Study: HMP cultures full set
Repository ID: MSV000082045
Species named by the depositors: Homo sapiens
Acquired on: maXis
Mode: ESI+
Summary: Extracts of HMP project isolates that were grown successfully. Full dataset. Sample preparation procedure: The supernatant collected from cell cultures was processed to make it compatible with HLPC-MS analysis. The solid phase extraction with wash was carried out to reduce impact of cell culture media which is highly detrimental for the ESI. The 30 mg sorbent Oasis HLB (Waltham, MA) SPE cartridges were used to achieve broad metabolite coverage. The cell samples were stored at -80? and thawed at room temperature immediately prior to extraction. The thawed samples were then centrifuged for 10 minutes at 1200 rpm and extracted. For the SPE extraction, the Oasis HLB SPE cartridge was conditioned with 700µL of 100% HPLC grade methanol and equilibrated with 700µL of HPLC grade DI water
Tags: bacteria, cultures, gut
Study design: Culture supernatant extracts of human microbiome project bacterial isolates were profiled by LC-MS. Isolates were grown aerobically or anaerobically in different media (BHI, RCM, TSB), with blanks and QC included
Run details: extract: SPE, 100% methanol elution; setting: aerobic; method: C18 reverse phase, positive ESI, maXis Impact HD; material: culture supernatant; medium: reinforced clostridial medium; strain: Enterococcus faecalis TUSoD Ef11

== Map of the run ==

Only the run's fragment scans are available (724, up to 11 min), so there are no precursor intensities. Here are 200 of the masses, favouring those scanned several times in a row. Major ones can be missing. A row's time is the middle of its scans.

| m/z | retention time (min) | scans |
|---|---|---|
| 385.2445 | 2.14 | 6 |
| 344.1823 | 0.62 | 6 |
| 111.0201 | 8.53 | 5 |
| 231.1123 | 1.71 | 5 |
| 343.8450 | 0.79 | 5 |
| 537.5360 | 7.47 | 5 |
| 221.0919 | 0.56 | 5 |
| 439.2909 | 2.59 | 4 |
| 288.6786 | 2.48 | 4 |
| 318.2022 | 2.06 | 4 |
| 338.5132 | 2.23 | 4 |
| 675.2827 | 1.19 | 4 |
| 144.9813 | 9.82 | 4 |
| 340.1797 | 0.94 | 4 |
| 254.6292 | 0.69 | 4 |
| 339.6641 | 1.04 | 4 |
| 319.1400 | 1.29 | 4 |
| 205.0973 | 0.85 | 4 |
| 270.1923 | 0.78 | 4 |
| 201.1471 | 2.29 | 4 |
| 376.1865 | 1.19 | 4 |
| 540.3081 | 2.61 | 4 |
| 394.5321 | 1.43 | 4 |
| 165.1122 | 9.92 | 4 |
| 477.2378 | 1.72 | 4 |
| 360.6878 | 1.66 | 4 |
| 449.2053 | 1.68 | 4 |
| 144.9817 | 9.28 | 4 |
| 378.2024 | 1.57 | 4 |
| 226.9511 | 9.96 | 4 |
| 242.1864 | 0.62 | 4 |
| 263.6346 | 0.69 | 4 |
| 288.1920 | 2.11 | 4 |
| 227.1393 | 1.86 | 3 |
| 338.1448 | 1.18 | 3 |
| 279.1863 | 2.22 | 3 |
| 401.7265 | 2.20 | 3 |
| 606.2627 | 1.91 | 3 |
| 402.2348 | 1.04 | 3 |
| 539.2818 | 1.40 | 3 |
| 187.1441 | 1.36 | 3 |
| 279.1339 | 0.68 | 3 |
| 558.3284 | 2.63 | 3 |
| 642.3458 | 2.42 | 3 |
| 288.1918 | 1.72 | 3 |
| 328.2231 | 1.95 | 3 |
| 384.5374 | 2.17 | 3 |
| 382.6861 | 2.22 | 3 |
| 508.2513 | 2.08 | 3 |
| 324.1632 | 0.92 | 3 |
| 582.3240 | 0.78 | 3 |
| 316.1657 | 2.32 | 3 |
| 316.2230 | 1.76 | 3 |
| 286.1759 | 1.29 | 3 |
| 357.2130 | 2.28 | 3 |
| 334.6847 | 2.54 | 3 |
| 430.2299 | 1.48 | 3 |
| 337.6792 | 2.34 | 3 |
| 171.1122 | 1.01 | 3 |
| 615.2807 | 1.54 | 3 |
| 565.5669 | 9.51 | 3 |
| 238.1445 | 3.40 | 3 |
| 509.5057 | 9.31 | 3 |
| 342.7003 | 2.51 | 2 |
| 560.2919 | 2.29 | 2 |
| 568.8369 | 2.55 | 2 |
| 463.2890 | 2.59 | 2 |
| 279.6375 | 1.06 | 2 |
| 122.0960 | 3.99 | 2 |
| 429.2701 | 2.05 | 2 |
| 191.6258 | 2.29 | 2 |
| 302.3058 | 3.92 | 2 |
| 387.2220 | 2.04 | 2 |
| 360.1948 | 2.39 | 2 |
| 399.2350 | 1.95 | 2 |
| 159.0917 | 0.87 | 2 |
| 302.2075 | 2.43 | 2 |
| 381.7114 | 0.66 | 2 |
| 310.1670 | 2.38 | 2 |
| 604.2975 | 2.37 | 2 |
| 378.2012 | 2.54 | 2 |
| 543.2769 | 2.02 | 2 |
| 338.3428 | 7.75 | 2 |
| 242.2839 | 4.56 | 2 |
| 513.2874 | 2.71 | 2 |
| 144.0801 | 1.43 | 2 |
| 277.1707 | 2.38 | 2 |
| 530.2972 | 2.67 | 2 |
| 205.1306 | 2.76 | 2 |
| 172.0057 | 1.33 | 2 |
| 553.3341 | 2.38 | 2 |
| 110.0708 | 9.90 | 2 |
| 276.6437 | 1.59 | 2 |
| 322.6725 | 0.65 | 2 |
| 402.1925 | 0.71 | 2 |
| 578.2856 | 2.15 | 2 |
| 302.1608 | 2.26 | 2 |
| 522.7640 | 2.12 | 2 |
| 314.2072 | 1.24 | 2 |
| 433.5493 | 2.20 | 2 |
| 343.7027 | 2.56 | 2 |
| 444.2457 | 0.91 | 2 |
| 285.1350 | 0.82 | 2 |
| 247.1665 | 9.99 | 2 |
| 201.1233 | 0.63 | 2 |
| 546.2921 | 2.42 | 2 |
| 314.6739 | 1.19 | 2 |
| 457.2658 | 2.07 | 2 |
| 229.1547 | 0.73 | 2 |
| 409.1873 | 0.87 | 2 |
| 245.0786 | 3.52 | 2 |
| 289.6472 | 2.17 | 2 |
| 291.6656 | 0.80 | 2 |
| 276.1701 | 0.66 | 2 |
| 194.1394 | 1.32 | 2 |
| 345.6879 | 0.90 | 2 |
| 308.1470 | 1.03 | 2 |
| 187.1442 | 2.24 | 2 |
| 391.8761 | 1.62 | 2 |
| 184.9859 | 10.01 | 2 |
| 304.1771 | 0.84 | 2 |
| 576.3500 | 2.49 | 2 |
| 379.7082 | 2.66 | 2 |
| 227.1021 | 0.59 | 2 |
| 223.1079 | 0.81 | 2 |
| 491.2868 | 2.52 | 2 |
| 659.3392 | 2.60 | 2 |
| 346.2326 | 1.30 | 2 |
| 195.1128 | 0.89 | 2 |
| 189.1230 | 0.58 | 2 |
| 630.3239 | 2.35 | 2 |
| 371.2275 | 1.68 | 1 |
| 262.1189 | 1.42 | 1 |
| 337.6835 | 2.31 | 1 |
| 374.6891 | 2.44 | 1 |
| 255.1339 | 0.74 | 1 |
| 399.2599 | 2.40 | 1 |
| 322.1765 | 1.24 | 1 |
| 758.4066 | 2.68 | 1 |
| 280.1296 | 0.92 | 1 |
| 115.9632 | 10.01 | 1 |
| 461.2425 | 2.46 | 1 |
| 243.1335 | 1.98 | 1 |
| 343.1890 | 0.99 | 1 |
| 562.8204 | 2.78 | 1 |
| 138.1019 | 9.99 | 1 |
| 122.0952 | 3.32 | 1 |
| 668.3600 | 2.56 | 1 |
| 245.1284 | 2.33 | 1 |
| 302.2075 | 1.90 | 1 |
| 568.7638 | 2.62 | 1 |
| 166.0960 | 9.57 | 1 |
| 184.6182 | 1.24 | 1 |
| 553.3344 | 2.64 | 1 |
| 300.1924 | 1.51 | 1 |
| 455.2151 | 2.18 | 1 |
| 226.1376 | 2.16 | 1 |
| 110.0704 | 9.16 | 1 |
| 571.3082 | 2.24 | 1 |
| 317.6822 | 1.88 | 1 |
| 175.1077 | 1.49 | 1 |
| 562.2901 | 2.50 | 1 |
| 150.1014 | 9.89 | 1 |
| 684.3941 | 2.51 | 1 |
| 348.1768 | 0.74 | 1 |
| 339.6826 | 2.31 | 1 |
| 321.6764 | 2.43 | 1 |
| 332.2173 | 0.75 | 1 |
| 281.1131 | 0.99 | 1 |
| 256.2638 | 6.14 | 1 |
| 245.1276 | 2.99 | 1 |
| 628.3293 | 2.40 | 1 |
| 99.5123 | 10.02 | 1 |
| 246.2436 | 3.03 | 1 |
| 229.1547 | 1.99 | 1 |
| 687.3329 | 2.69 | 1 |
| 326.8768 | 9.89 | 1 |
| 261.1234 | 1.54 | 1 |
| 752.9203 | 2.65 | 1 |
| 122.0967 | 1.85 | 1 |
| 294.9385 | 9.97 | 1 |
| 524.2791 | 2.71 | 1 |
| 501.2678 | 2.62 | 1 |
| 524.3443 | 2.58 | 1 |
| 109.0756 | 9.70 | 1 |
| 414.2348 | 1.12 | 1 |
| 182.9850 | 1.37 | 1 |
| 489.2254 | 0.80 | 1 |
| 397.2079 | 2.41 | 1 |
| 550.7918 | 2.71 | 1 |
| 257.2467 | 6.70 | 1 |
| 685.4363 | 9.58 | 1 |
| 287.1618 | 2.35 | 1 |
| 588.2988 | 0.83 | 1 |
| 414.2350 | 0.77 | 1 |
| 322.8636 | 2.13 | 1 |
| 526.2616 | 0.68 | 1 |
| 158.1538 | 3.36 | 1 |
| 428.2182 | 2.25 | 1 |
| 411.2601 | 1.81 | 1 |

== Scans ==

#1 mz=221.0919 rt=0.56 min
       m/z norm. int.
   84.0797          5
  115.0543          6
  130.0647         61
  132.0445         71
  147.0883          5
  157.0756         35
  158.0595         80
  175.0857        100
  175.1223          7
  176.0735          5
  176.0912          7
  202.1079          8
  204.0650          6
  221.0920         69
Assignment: Likely formula C11H12N2O3 ([M+H]+, ion C11H13N2O3+). Confidence 0.84.
Chance of each structure:
- 0.10 Oxindolylalanine, NC(CC1C(=O)Nc2ccccc21)C(=O)O as [M+H]+
- 0.06 2-hydroxy-tryptophan, NC(Cc1c(O)[nH]c2ccccc12)C(=O)O as [M+H]+
- 0.03 NC(Cc1cccc(CC(=O)NO)c1)C(=O)O as [M+H-H2O]+
- 0.81 not listed
Peaks:
- 84.0797: C5H10N+
- 115.0543: C9H7+
- 130.0647: C9H8N+ loss of C2H5NO3
- 132.0445: C8H6NO+ loss of C3H7NO2
- 157.0756: C10H9N2+ loss of CH2O2 + H2O
- 158.0595: C10H8NO+ loss of CH5NO2
- 175.0857: C10H11N2O+ loss of CH2O2
- 204.0650: C11H10NO3+ loss of NH3
- 221.0920: C11H13N2O3+ precursor

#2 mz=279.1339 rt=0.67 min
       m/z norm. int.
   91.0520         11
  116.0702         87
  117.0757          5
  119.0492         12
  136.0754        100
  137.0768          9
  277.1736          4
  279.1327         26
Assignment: Level 2: tyrosyl-proline | C14H18N2O4 | [M+H]+ | NC(Cc1ccc(O)cc1)C(=O)N1CCCC1C(=O)O Isomers are not excluded.
Peaks:
- 116.0702: C5H10NO2+
- 119.0492: C8H7O+
- 136.0754: C8H10NO+ tyrosine immonium
- 279.1327: C14H19N2O4+ precursor

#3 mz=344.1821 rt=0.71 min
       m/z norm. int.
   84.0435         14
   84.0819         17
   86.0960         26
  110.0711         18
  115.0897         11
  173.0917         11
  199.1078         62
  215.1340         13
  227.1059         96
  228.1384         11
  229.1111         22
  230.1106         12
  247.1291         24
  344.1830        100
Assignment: Likely formula C15H25N3O6 ([M+H]+, ion C15H26N3O6+). A better scan would help confirm this. Confidence 0.91.
Chance of each structure for C15H25N3O6 [M+H]+:
- 0.06 NCCCCC(NC(=O)CCC(=O)O)C(=O)N1CCCC1C(=O)O (in silico)
- 0.04 NCCCCC(NC(=O)C1CCCN1C(=O)CCC(=O)O)C(=O)O (in silico)
- 0.90 not listed
Peaks:
- 84.0435: C4H6NO+
- 86.0960: C5H12N+
- 110.0711: C5H8N3+
- 173.0917: C7H13N2O3+
- 199.1078: C9H15N2O3+
- 227.1059: C13H13N3O+•
- 247.1291: C10H19N2O5+ loss of C5H7NO
- 344.1830: C15H26N3O6+ precursor

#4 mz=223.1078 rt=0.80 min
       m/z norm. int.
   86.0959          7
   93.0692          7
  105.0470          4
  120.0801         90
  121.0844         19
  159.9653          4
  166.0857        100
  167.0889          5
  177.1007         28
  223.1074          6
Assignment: C11H14N2O3, seen as [M+H]+. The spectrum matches Glycyl-L-phenylalanine, N(C(=O)CN)C(Cc1ccccc1)C(=O)O (MSI level 2).
Peaks:
- 93.0692: C7H9+
- 120.0801: C8H10N+ phenylalanine immonium
- 166.0857: C9H12NO2+ loss of C2H3NO
- 177.1007: C10H13N2O+ loss of CH2O2
- 223.1074: C11H15N2O3+ precursor

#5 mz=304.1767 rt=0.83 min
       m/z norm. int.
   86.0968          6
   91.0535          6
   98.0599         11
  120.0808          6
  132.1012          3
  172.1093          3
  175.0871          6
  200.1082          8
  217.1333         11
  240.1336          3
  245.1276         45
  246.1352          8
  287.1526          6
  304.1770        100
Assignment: Likely N=C(N)NCCCC1NC(=O)C(Cc2ccccc2)NC1=O or a close isomer (C15H21N5O2, [M+H]+). Confidence 0.73. Class: Carboxylic acids and derivatives.
Peaks:
- 86.0968: C5H12N+
- 91.0535: C7H7+
- 98.0599: C5H8NO+
- 120.0808: C8H10N+
- 132.1012: C6H14NO2+
- 175.0871: C10H11N2O+
- 217.1333: C13H17N2O+ loss of C2H5N3O
- 245.1276: C14H17N2O2+ loss of CH5N3
- 246.1352: C12H16N5O+ loss of C3H6O
- 304.1770: C15H22N5O2+ precursor

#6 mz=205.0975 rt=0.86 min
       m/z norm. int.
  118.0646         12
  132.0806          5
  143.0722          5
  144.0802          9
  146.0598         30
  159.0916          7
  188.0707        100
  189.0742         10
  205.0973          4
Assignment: [M+H]+, C11H12N2O2, c1cccc2[nH]cc(CC(N)C(=O)O)c12, Tryptophan [level 2] Alternative with the same formula: O=C(O)CNCc1c[nH]c2ccccc12.
Peaks:
- 118.0646: C8H8N+ loss of C3H5NO2
- 132.0806: C9H10N+ loss of C2H3NO2
- 144.0802: C10H10N+ loss of CH3NO2
- 146.0598: C9H8NO+ loss of C2H5NO
- 159.0916: C10H11N2+ loss of CH2O2
- 188.0707: C11H10NO2+ loss of NH3
- 205.0973: C11H13N2O2+ precursor

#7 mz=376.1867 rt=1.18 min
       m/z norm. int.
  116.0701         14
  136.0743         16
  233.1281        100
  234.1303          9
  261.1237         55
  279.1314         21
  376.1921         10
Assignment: Likely Pro-Tyr-Pro, O=C(NC(Cc1ccc(O)cc1)C(=O)N1CCCC1C(=O)O)C1CCCN1 or a close isomer (C19H25N3O5, [M+H]+). Confidence 0.73.
Peaks:
- 116.0701: C5H10NO2+
- 136.0743: C8H10NO+
- 233.1281: C13H17N2O2+
- 261.1237: C14H17N2O3+
- 279.1314: C14H19N2O4+ loss of C5H7NO

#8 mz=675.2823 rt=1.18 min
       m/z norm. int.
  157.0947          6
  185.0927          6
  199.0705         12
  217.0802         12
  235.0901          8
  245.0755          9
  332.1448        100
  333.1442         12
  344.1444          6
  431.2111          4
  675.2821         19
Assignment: Likely formula C27H42N6O14 ([M+H]+, ion C27H43N6O14+). Confidence 0.98. Class: Polypeptides.
Peaks:
- 185.0927: C8H13N2O3+
- 199.0705: C8H11N2O4+
- 217.0802: C8H13N2O5+
- 675.2821: C27H43N6O14+ precursor

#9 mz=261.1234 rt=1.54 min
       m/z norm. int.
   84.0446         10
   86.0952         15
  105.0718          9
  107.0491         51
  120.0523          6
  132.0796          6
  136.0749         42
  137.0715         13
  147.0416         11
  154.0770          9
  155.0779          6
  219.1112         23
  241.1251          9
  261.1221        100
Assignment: Likely cyclo(tyrosyl-prolyl), O=C1NC(Cc2ccc(O)cc2)C(=O)N2CCCC12 or a close isomer (C14H16N2O3, [M+H]+). Confidence 0.80.
Peaks:
- 84.0446: C4H6NO+
- 86.0952: C5H12N+
- 107.0491: C7H7O+
- 132.0796: C9H10N+
- 136.0749: C8H10NO+
- 137.0715: C7H9N2O+
- 154.0770: C12H10+•
- 219.1112: C12H15N2O2+ loss of C2H2O
- 261.1221: C14H17N2O3+ precursor

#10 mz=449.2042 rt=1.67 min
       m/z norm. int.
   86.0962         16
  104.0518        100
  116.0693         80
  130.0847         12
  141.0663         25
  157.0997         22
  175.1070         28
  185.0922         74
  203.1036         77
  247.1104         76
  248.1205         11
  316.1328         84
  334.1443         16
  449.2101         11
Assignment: Likely CSCCC(NC(=O)C(NC(=O)C(N)C(C)O)C(C)O)C(=O)N1CCCC1C(=O)O or a close isomer (C18H32N4O7S, [M+H]+). Confidence 0.76.
Peaks:
- 86.0962: C5H12N+
- 104.0518: C4H10NS+
- 116.0693: C5H10NO2+
- 141.0663: C6H9N2O2+
- 157.0997: C12H13+
- 175.1070: C7H15N2O3+
- 185.0922: C8H13N2O3+
- 203.1036: C11H13N3O+•
- 247.1104: C10H19N2O3S+
- 248.1205: C15H20OS+•
- 316.1328: C13H22N3O4S+
- 449.2101: C18H33N4O7S+ precursor

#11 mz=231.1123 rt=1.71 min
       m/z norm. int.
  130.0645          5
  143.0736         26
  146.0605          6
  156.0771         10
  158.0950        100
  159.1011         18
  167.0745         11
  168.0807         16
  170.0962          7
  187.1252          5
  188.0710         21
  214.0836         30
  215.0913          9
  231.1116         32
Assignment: [M+H]+ of C13H14N2O2, probably Tetrahydroharman-3-carboxylic acid, CC1NC(C(=O)O)Cc2c1[nH]c1ccccc21. Confidence 0.83. Class: Harmala alkaloids.
Chance of each structure for C13H14N2O2 [M+H]+:
- 0.83 Tetrahydroharman-3-carboxylic acid, CC1NC(C(=O)O)Cc2c1[nH]c1ccccc21
- 0.17 not listed
Peaks:
- 130.0645: C9H8N+ indolylmethyl (quinolinium)
- 143.0736: C10H9N+•
- 146.0605: C9H8NO+ loss of C4H7NO
- 158.0950: C11H12N+ loss of C2H3NO2
- 168.0807: C12H10N+ loss of CH5NO2
- 170.0962: C12H12N+ loss of CH3NO2
- 188.0710: C11H10NO2+ loss of C2H5N
- 231.1116: C13H15N2O2+ precursor

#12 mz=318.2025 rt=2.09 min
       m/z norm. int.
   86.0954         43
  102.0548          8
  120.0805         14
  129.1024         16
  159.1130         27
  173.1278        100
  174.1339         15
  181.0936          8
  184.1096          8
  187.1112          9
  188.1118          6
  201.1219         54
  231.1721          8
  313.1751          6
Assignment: Likely formula C14H27N3O5 ([M+H]+, ion C14H28N3O5+). Confidence 0.93.
Chance of each structure for C14H27N3O5 [M+H]+:
- 0.19 Ser-Leu-Val, CC(C)CC(NC(=O)C(N)CO)C(=O)NC(C(=O)O)C(C)C
- 0.11 Ser-Ile-Val, CCC(C)C(NC(=O)C(N)CO)C(=O)NC(C(=O)O)C(C)C
- 0.70 not listed
Peaks:
- 86.0954: C5H12N+
- 102.0548: C4H8NO2+
- 120.0805: C8H10N+
- 129.1024: C6H13N2O+
- 159.1130: C7H15N2O2+
- 173.1278: C8H17N2O2+
- 187.1112: C13H15O+
- 201.1219: C9H17N2O3+

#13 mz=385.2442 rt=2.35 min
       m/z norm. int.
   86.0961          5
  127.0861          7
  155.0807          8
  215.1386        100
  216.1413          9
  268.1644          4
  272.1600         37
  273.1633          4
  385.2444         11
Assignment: Likely formula C18H32N4O5 ([M+H]+, ion C18H33N4O5+). Confidence 0.99.
Chance of each structure for C18H32N4O5 [M+H]+:
- 0.11 CCC(C)C(N)C(=O)NCC(=O)N1CCCC1C(=O)NC(C(=O)O)C(C)C (in silico)
- 0.11 CC(C)CC(N)C(=O)NCC(=O)N1CCCC1C(=O)NC(C(=O)O)C(C)C (in silico)
- 0.78 not listed
Peaks:
- 86.0961: C5H12N+
- 127.0861: C6H11N2O+
- 155.0807: C7H11N2O2+
- 215.1386: C10H19N2O3+
- 268.1644: C13H22N3O3+
- 272.1600: C12H22N3O4+
- 385.2444: C18H33N4O5+ precursor

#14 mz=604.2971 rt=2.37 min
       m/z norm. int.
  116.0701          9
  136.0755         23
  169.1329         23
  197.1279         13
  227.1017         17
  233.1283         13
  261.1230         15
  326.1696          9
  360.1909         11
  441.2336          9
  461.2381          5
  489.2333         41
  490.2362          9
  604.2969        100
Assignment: Likely beta-casochemotide-1, CC(C)C(NC(=O)C1CCCN1C(=O)C(N)Cc1ccc(O)cc1)C(=O)NC(CCC(=O)O)C(=O)N1CCCC1C(=O)O or a close isomer (C29H41N5O9, [M+H]+). Confidence 0.78. Class: Polypeptides.
Peaks:
- 116.0701: C5H10NO2+
- 136.0755: C8H10NO+
- 169.1329: C9H17N2O+
- 197.1279: C10H17N2O2+
- 227.1017: C10H15N2O4+
- 233.1283: C13H17N2O2+
- 261.1230: C14H17N2O3+
- 326.1696: C15H24N3O5+
- 360.1909: C19H26N3O4+
- 441.2336: C20H33N4O7+
- 461.2381: C23H33N4O6+
- 489.2333: C24H33N4O7+
- 604.2969: C29H42N5O9+ precursor

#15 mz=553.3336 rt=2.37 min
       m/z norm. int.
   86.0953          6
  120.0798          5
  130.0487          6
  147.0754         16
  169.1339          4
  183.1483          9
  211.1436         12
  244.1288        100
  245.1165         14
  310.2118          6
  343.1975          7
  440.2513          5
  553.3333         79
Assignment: Tentatively CC(C)CC(N)C(=O)N1CCCC1C(=O)NC(C(=O)N1CCCC1C(=O)NC(CCC(N)=O)C(=O)O)C(C)C or a related isomer (C26H44N6O7, [M+H]+). Confidence 0.58.
Peaks:
- 86.0953: C5H12N+
- 120.0798: C8H10N+
- 130.0487: C5H8NO3+
- 147.0754: C5H11N2O3+
- 169.1339: C9H17N2O+
- 183.1483: C10H19N2O+
- 211.1436: C11H19N2O2+
- 244.1288: C10H18N3O4+
- 245.1165: C15H17O3+
- 310.2118: C16H28N3O3+
- 343.1975: C15H27N4O5+
- 553.3333: C26H45N6O7+ precursor

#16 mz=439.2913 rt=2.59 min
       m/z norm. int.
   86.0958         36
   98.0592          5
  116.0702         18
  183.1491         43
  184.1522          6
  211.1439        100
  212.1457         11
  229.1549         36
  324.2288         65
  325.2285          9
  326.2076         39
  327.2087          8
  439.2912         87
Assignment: Likely formula C22H38N4O5 ([M+H]+, ion C22H39N4O5+). Confidence 0.98.
Chance of each structure for C22H38N4O5 [M+H]+:
- 0.07 CC(C)CC(N)C(=O)N1CCCC1C(=O)NC(CC(C)C)C(=O)N1CCCC1C(=O)O (in silico)
- 0.04 CCC(C)C(N)C(=O)N1CCCC1C(=O)NC(CC(C)C)C(=O)N1CCCC1C(=O)O (in silico)
- 0.03 CCC(C)C(NC(=O)C1CCCN1C(=O)C(N)CC(C)C)C(=O)N1CCCC1C(=O)O (in silico)
- 0.86 not listed
Peaks:
- 86.0958: C5H12N+
- 98.0592: C5H8NO+
- 116.0702: C5H10NO2+
- 183.1491: C10H19N2O+
- 211.1439: C11H19N2O2+
- 229.1549: C11H21N2O3+
- 325.2285: C21H29N2O+
- 326.2076: C16H28N3O4+
- 439.2912: C22H39N4O5+ precursor

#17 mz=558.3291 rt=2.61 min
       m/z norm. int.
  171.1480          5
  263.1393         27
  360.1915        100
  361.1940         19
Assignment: Likely CC(C)C(N)C(=O)NC(C(=O)N1CCCC1C(=O)N1CCCC1C(=O)NC(Cc1ccccc1)C(=O)O)C(C)C or a close isomer (C29H43N5O6, [M+H]+). Confidence 0.77.
Peaks:
- 171.1480: C9H19N2O+
- 263.1393: C14H19N2O3+
- 360.1915: C19H26N3O4+

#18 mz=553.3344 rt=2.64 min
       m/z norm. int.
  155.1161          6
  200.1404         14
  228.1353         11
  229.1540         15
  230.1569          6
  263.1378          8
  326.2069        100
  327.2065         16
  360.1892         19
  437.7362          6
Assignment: Tentatively CCC(C)C(NC(=O)C(N)CC(N)=O)C(=O)N1CCCC1C(=O)N1CCCC1C(=O)NC(CC(C)C)C(=O)O or a related isomer (C26H44N6O7, [M+H]+). Confidence 0.52.
Chance of each structure for C26H44N6O7 [M+H]+:
- 0.36 CCC(C)C(NC(=O)C(N)CC(N)=O)C(=O)N1CCCC1C(=O)N1CCCC1C(=O)NC(CC(C)C)C(=O)O
- 0.05 CCC(C)C(NC(=O)C1CCCN1C(=O)C1CCCN1C(=O)C(NC(=O)C(N)CC(N)=O)C(C)CC)C(=O)O (in silico)
- 0.03 CC(C)CC(NC(=O)C1CCCN1C(=O)C1CCCN1C(=O)C(NC(=O)C(N)CCC(N)=O)C(C)C)C(=O)O (in silico)
- 0.56 not listed
Peaks:
- 229.1540: C11H21N2O3+
- 263.1378: C14H19N2O3+
- 326.2069: C16H28N3O4+
- 327.2065: C20H27N2O2+

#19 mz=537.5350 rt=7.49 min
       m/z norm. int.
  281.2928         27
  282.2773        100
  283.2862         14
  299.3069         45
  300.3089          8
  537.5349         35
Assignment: Tentatively N-[2-(hexadecanoylamino)ethyl]hexadecanamide, CCCCCCCCCCCCCCCC(=O)NCCNC(=O)CCCCCCCCCCCCCCC or a related isomer (C34H68N2O2, [M+H]+). Confidence 0.67.
Peaks:
- 281.2928: C18H37N2+
- 282.2773: C18H36NO+
- 299.3069: C18H39N2O+
- 537.5349: C34H69N2O2+ precursor

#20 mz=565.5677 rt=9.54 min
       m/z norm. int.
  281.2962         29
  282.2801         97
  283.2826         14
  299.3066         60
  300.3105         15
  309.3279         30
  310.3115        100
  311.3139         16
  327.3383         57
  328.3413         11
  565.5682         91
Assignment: Likely N-[2-(hexadecanoylamino)ethyl]octadecanamide, CCCCCCCCCCCCCCCCCC(=O)NCCNC(=O)CCCCCCCCCCCCCCC or a close isomer (C36H72N2O2, [M+H]+). Confidence 0.73. Class: Fatty Acyls.
Peaks:
- 281.2962: C18H37N2+
- 282.2801: C18H36NO+
- 299.3066: C18H39N2O+
- 309.3279: C20H41N2+
- 310.3115: C20H40NO+
- 327.3383: C20H43N2O+
- 565.5682: C36H73N2O2+ precursor

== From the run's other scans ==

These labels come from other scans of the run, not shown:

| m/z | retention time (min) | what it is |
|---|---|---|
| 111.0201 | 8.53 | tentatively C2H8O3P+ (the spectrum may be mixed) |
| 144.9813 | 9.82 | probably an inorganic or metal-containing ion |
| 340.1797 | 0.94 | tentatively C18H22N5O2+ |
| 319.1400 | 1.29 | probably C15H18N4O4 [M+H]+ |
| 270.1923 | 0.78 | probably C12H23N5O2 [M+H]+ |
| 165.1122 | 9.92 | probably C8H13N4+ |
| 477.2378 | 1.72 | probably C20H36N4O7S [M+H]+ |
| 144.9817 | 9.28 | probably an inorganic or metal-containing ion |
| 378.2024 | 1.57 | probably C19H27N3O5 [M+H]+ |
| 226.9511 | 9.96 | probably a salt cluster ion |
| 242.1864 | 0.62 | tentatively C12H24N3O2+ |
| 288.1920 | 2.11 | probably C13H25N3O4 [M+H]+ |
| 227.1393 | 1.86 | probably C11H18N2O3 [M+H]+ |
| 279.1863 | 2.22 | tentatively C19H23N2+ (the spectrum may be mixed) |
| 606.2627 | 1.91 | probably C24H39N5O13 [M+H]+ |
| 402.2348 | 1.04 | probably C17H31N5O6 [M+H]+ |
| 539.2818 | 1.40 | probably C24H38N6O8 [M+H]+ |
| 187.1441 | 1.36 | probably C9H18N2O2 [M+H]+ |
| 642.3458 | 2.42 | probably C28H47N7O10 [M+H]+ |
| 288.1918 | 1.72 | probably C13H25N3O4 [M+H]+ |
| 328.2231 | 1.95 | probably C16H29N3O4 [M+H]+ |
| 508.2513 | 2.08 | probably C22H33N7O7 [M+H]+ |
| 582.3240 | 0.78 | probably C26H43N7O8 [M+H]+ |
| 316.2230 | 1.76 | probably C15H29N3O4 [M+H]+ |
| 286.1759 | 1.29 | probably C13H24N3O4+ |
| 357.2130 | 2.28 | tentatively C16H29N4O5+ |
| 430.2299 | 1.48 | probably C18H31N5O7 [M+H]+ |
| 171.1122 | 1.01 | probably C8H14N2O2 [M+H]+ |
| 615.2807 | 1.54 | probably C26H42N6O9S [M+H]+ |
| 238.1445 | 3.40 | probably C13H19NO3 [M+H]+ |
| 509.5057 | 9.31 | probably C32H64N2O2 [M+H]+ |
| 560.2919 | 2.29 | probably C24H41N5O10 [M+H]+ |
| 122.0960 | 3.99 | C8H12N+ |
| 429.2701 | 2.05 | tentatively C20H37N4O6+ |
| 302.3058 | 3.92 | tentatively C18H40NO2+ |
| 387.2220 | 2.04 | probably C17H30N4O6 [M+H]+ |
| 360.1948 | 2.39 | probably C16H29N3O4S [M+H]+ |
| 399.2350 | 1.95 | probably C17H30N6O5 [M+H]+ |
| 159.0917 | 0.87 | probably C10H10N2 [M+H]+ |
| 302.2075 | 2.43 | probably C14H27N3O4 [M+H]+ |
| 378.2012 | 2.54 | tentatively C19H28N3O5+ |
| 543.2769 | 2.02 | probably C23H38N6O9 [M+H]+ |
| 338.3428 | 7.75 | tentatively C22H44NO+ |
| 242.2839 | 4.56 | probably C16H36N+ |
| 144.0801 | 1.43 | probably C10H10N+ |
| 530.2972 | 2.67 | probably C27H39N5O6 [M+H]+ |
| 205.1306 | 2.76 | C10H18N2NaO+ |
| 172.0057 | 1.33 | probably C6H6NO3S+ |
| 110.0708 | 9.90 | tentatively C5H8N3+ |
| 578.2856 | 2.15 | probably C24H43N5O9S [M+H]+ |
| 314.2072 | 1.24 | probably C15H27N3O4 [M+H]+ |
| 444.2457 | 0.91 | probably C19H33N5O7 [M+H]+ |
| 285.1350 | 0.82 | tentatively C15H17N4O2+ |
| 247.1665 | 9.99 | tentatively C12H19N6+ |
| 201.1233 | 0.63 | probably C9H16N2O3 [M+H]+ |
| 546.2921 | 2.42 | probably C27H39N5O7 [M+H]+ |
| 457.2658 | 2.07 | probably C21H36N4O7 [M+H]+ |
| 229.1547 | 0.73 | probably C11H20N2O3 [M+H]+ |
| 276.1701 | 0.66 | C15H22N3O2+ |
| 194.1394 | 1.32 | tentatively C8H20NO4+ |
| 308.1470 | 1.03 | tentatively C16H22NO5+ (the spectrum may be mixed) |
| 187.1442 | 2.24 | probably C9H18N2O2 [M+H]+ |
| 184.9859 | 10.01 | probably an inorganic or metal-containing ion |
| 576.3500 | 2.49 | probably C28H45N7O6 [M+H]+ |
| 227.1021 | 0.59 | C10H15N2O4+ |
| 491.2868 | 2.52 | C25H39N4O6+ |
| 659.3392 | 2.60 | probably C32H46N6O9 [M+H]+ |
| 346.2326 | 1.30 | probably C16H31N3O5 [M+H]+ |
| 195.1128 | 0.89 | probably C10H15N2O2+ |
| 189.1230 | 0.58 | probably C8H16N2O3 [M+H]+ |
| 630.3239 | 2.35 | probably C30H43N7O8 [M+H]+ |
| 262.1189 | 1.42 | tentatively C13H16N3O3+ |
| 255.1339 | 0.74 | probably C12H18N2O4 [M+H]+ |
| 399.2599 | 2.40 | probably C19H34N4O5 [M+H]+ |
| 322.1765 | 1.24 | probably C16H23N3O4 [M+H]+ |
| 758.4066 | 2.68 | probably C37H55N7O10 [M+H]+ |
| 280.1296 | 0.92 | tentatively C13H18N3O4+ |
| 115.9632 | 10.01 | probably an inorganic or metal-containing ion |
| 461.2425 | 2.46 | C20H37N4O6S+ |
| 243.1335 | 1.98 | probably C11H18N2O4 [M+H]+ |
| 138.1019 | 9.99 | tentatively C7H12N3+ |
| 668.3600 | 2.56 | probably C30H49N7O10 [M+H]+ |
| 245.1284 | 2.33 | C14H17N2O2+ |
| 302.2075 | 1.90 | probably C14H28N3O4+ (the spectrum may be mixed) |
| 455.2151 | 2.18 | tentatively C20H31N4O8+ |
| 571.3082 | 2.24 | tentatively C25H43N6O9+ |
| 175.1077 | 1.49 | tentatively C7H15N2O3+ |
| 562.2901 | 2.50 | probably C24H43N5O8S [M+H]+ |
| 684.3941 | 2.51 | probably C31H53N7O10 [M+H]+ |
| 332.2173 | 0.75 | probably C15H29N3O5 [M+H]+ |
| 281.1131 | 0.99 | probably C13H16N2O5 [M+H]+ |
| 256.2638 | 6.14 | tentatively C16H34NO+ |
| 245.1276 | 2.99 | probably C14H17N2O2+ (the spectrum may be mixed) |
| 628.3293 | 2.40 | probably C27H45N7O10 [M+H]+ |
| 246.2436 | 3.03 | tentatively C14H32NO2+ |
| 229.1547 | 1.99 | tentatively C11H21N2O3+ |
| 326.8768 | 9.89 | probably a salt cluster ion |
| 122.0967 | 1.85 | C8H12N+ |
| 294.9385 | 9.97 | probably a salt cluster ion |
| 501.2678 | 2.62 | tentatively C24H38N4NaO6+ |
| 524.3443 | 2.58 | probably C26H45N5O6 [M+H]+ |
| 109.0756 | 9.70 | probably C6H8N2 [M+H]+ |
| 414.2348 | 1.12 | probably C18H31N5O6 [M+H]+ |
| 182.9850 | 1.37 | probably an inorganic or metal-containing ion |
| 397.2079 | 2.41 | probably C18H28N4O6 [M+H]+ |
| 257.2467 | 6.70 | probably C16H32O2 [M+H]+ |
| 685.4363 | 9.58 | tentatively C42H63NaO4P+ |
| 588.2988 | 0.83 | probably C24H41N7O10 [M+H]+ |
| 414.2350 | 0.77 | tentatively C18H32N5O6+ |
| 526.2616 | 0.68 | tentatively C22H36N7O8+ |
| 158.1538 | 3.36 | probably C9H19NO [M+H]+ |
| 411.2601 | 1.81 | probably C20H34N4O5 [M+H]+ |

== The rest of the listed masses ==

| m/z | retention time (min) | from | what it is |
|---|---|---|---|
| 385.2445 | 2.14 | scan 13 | probably C18H32N4O5 [M+H]+ |
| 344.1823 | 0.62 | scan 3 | probably C15H25N3O6 [M+H]+ |
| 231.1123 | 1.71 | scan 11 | likely Tetrahydroharman-3-carboxylic acid, C13H14N2O2 [M+H]+ |
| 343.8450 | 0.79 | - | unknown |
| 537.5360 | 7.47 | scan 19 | tentatively N-[2-(hexadecanoylamino)ethyl]hexadecanamide or an isomer, C34H68N2O2 [M+H]+, usually a lab contaminant |
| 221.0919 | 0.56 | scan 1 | probably C11H12N2O3 [M+H]+ |
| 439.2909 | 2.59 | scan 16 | probably C22H38N4O5 [M+H]+ |
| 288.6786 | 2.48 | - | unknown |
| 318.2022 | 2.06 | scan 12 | probably C14H27N3O5 [M+H]+ |
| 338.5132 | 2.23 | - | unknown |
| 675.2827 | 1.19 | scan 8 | probably C27H42N6O14 [M+H]+ |
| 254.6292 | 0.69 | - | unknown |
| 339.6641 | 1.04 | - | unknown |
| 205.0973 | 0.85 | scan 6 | putatively Tryptophan or an isomer, C11H12N2O2 [M+H]+ |
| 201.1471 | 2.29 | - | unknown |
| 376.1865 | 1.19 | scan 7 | likely Pro-Tyr-Pro or an isomer, C19H25N3O5 [M+H]+ |
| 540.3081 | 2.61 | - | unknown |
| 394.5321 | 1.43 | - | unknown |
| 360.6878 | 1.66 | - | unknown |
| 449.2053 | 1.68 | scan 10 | likely CSCCC(NC(=O)C(NC(=O)C(N)C(C)O)C(C)O)C(=O)N1CCCC1C(=O)O or an isomer, C18H32N4O7S [M+H]+ |
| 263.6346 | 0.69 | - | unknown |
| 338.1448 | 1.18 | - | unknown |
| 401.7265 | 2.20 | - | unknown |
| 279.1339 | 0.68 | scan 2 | putatively tyrosyl-proline, C14H18N2O4 [M+H]+ |
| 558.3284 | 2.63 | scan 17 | likely CC(C)C(N)C(=O)NC(C(=O)N1CCCC1C(=O)N1CCCC1C(=O)NC(Cc1ccccc1)C(=O)O)C(C)C or an isomer, C29H43N5O6 [M+H]+ |
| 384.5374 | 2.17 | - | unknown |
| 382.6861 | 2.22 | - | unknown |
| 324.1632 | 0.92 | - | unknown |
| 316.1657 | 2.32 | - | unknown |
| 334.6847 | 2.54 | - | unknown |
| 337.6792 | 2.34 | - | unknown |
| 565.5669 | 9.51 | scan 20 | likely N-[2-(hexadecanoylamino)ethyl]octadecanamide or an isomer, C36H72N2O2 [M+H]+, usually a lab contaminant |
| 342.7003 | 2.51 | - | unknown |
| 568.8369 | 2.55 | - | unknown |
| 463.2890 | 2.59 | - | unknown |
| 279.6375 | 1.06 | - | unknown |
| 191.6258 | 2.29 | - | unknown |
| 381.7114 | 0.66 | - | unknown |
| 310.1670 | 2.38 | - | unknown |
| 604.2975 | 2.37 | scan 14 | likely beta-casochemotide-1 or an isomer, C29H41N5O9 [M+H]+ |
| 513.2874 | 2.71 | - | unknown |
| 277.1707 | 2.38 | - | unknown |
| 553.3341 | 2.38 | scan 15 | tentatively CC(C)CC(N)C(=O)N1CCCC1C(=O)NC(C(=O)N1CCCC1C(=O)NC(CCC(N)=O)C(=O)O)C(C)C or an isomer, C26H44N6O7 [M+H]+ |
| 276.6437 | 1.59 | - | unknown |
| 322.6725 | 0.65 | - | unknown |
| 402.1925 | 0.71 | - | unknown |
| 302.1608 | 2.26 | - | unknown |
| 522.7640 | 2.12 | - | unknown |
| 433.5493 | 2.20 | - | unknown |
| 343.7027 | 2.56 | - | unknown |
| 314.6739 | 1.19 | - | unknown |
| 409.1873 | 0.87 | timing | probably [2M+H]+ of the molecule that gives 205.0973 (putatively Tryptophan or an isomer) |
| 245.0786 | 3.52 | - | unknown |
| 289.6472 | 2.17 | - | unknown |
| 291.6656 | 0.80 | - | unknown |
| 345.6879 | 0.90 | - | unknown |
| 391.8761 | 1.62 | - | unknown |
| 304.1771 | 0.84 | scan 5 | likely N=C(N)NCCCC1NC(=O)C(Cc2ccccc2)NC1=O or an isomer, C15H21N5O2 [M+H]+ |
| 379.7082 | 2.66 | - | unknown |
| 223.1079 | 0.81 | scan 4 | putatively Glycyl-L-phenylalanine, C11H14N2O3 [M+H]+ |
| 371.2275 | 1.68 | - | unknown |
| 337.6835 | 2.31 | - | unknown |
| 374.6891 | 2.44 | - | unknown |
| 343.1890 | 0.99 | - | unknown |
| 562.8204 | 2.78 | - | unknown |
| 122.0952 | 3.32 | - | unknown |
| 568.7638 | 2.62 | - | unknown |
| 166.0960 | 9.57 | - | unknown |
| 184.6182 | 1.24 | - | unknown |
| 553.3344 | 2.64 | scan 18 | tentatively CCC(C)C(NC(=O)C(N)CC(N)=O)C(=O)N1CCCC1C(=O)N1CCCC1C(=O)NC(CC(C)C)C(=O)O or an isomer, C26H44N6O7 [M+H]+ |
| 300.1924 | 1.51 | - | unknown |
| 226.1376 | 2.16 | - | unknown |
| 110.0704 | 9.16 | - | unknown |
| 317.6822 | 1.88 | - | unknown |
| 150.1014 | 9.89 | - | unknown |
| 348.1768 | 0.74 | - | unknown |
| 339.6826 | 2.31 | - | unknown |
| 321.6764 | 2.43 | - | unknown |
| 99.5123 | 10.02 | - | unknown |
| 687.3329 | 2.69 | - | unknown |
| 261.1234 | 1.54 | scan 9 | likely cyclo(tyrosyl-prolyl) or an isomer, C14H16N2O3 [M+H]+ |
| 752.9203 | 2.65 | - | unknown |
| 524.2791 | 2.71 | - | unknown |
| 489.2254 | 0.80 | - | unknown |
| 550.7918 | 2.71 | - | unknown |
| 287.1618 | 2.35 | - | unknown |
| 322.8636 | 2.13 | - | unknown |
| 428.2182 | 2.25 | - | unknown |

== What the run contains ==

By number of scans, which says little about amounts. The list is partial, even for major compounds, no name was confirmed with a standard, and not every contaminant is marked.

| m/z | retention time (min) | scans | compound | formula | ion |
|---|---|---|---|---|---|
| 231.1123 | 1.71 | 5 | likely Tetrahydroharman-3-carboxylic acid | C13H14N2O2 | [M+H]+ |
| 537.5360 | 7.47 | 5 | tentatively N-[2-(hexadecanoylamino)ethyl]hexadecanamide or an isomer, usually a lab contaminant | C34H68N2O2 | [M+H]+ |
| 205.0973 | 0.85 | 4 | putatively Tryptophan or an isomer | C11H12N2O2 | [M+H]+ |
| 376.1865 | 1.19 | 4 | likely Pro-Tyr-Pro or an isomer | C19H25N3O5 | [M+H]+ |
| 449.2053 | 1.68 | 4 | likely CSCCC(NC(=O)C(NC(=O)C(N)C(C)O)C(C)O)C(=O)N1CCCC1C(=O)O or an isomer | C18H32N4O7S | [M+H]+ |
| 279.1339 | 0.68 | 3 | putatively tyrosyl-proline | C14H18N2O4 | [M+H]+ |
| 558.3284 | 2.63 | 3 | likely CC(C)C(N)C(=O)NC(C(=O)N1CCCC1C(=O)N1CCCC1C(=O)NC(Cc1ccccc1)C(=O)O)C(C)C or an isomer | C29H43N5O6 | [M+H]+ |
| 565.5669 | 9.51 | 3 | likely N-[2-(hexadecanoylamino)ethyl]octadecanamide or an isomer, usually a lab contaminant | C36H72N2O2 | [M+H]+ |
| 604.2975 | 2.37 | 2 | likely beta-casochemotide-1 or an isomer | C29H41N5O9 | [M+H]+ |
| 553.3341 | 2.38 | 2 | tentatively CC(C)CC(N)C(=O)N1CCCC1C(=O)NC(C(=O)N1CCCC1C(=O)NC(CCC(N)=O)C(=O)O)C(C)C or an isomer | C26H44N6O7 | [M+H]+ |
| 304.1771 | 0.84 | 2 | likely N=C(N)NCCCC1NC(=O)C(Cc2ccccc2)NC1=O or an isomer | C15H21N5O2 | [M+H]+ |
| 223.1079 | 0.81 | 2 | putatively Glycyl-L-phenylalanine | C11H14N2O3 | [M+H]+ |
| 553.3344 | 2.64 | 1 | tentatively CCC(C)C(NC(=O)C(N)CC(N)=O)C(=O)N1CCCC1C(=O)N1CCCC1C(=O)NC(CC(C)C)C(=O)O or an isomer | C26H44N6O7 | [M+H]+ |
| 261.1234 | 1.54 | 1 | likely cyclo(tyrosyl-prolyl) or an isomer | C14H16N2O3 | [M+H]+ |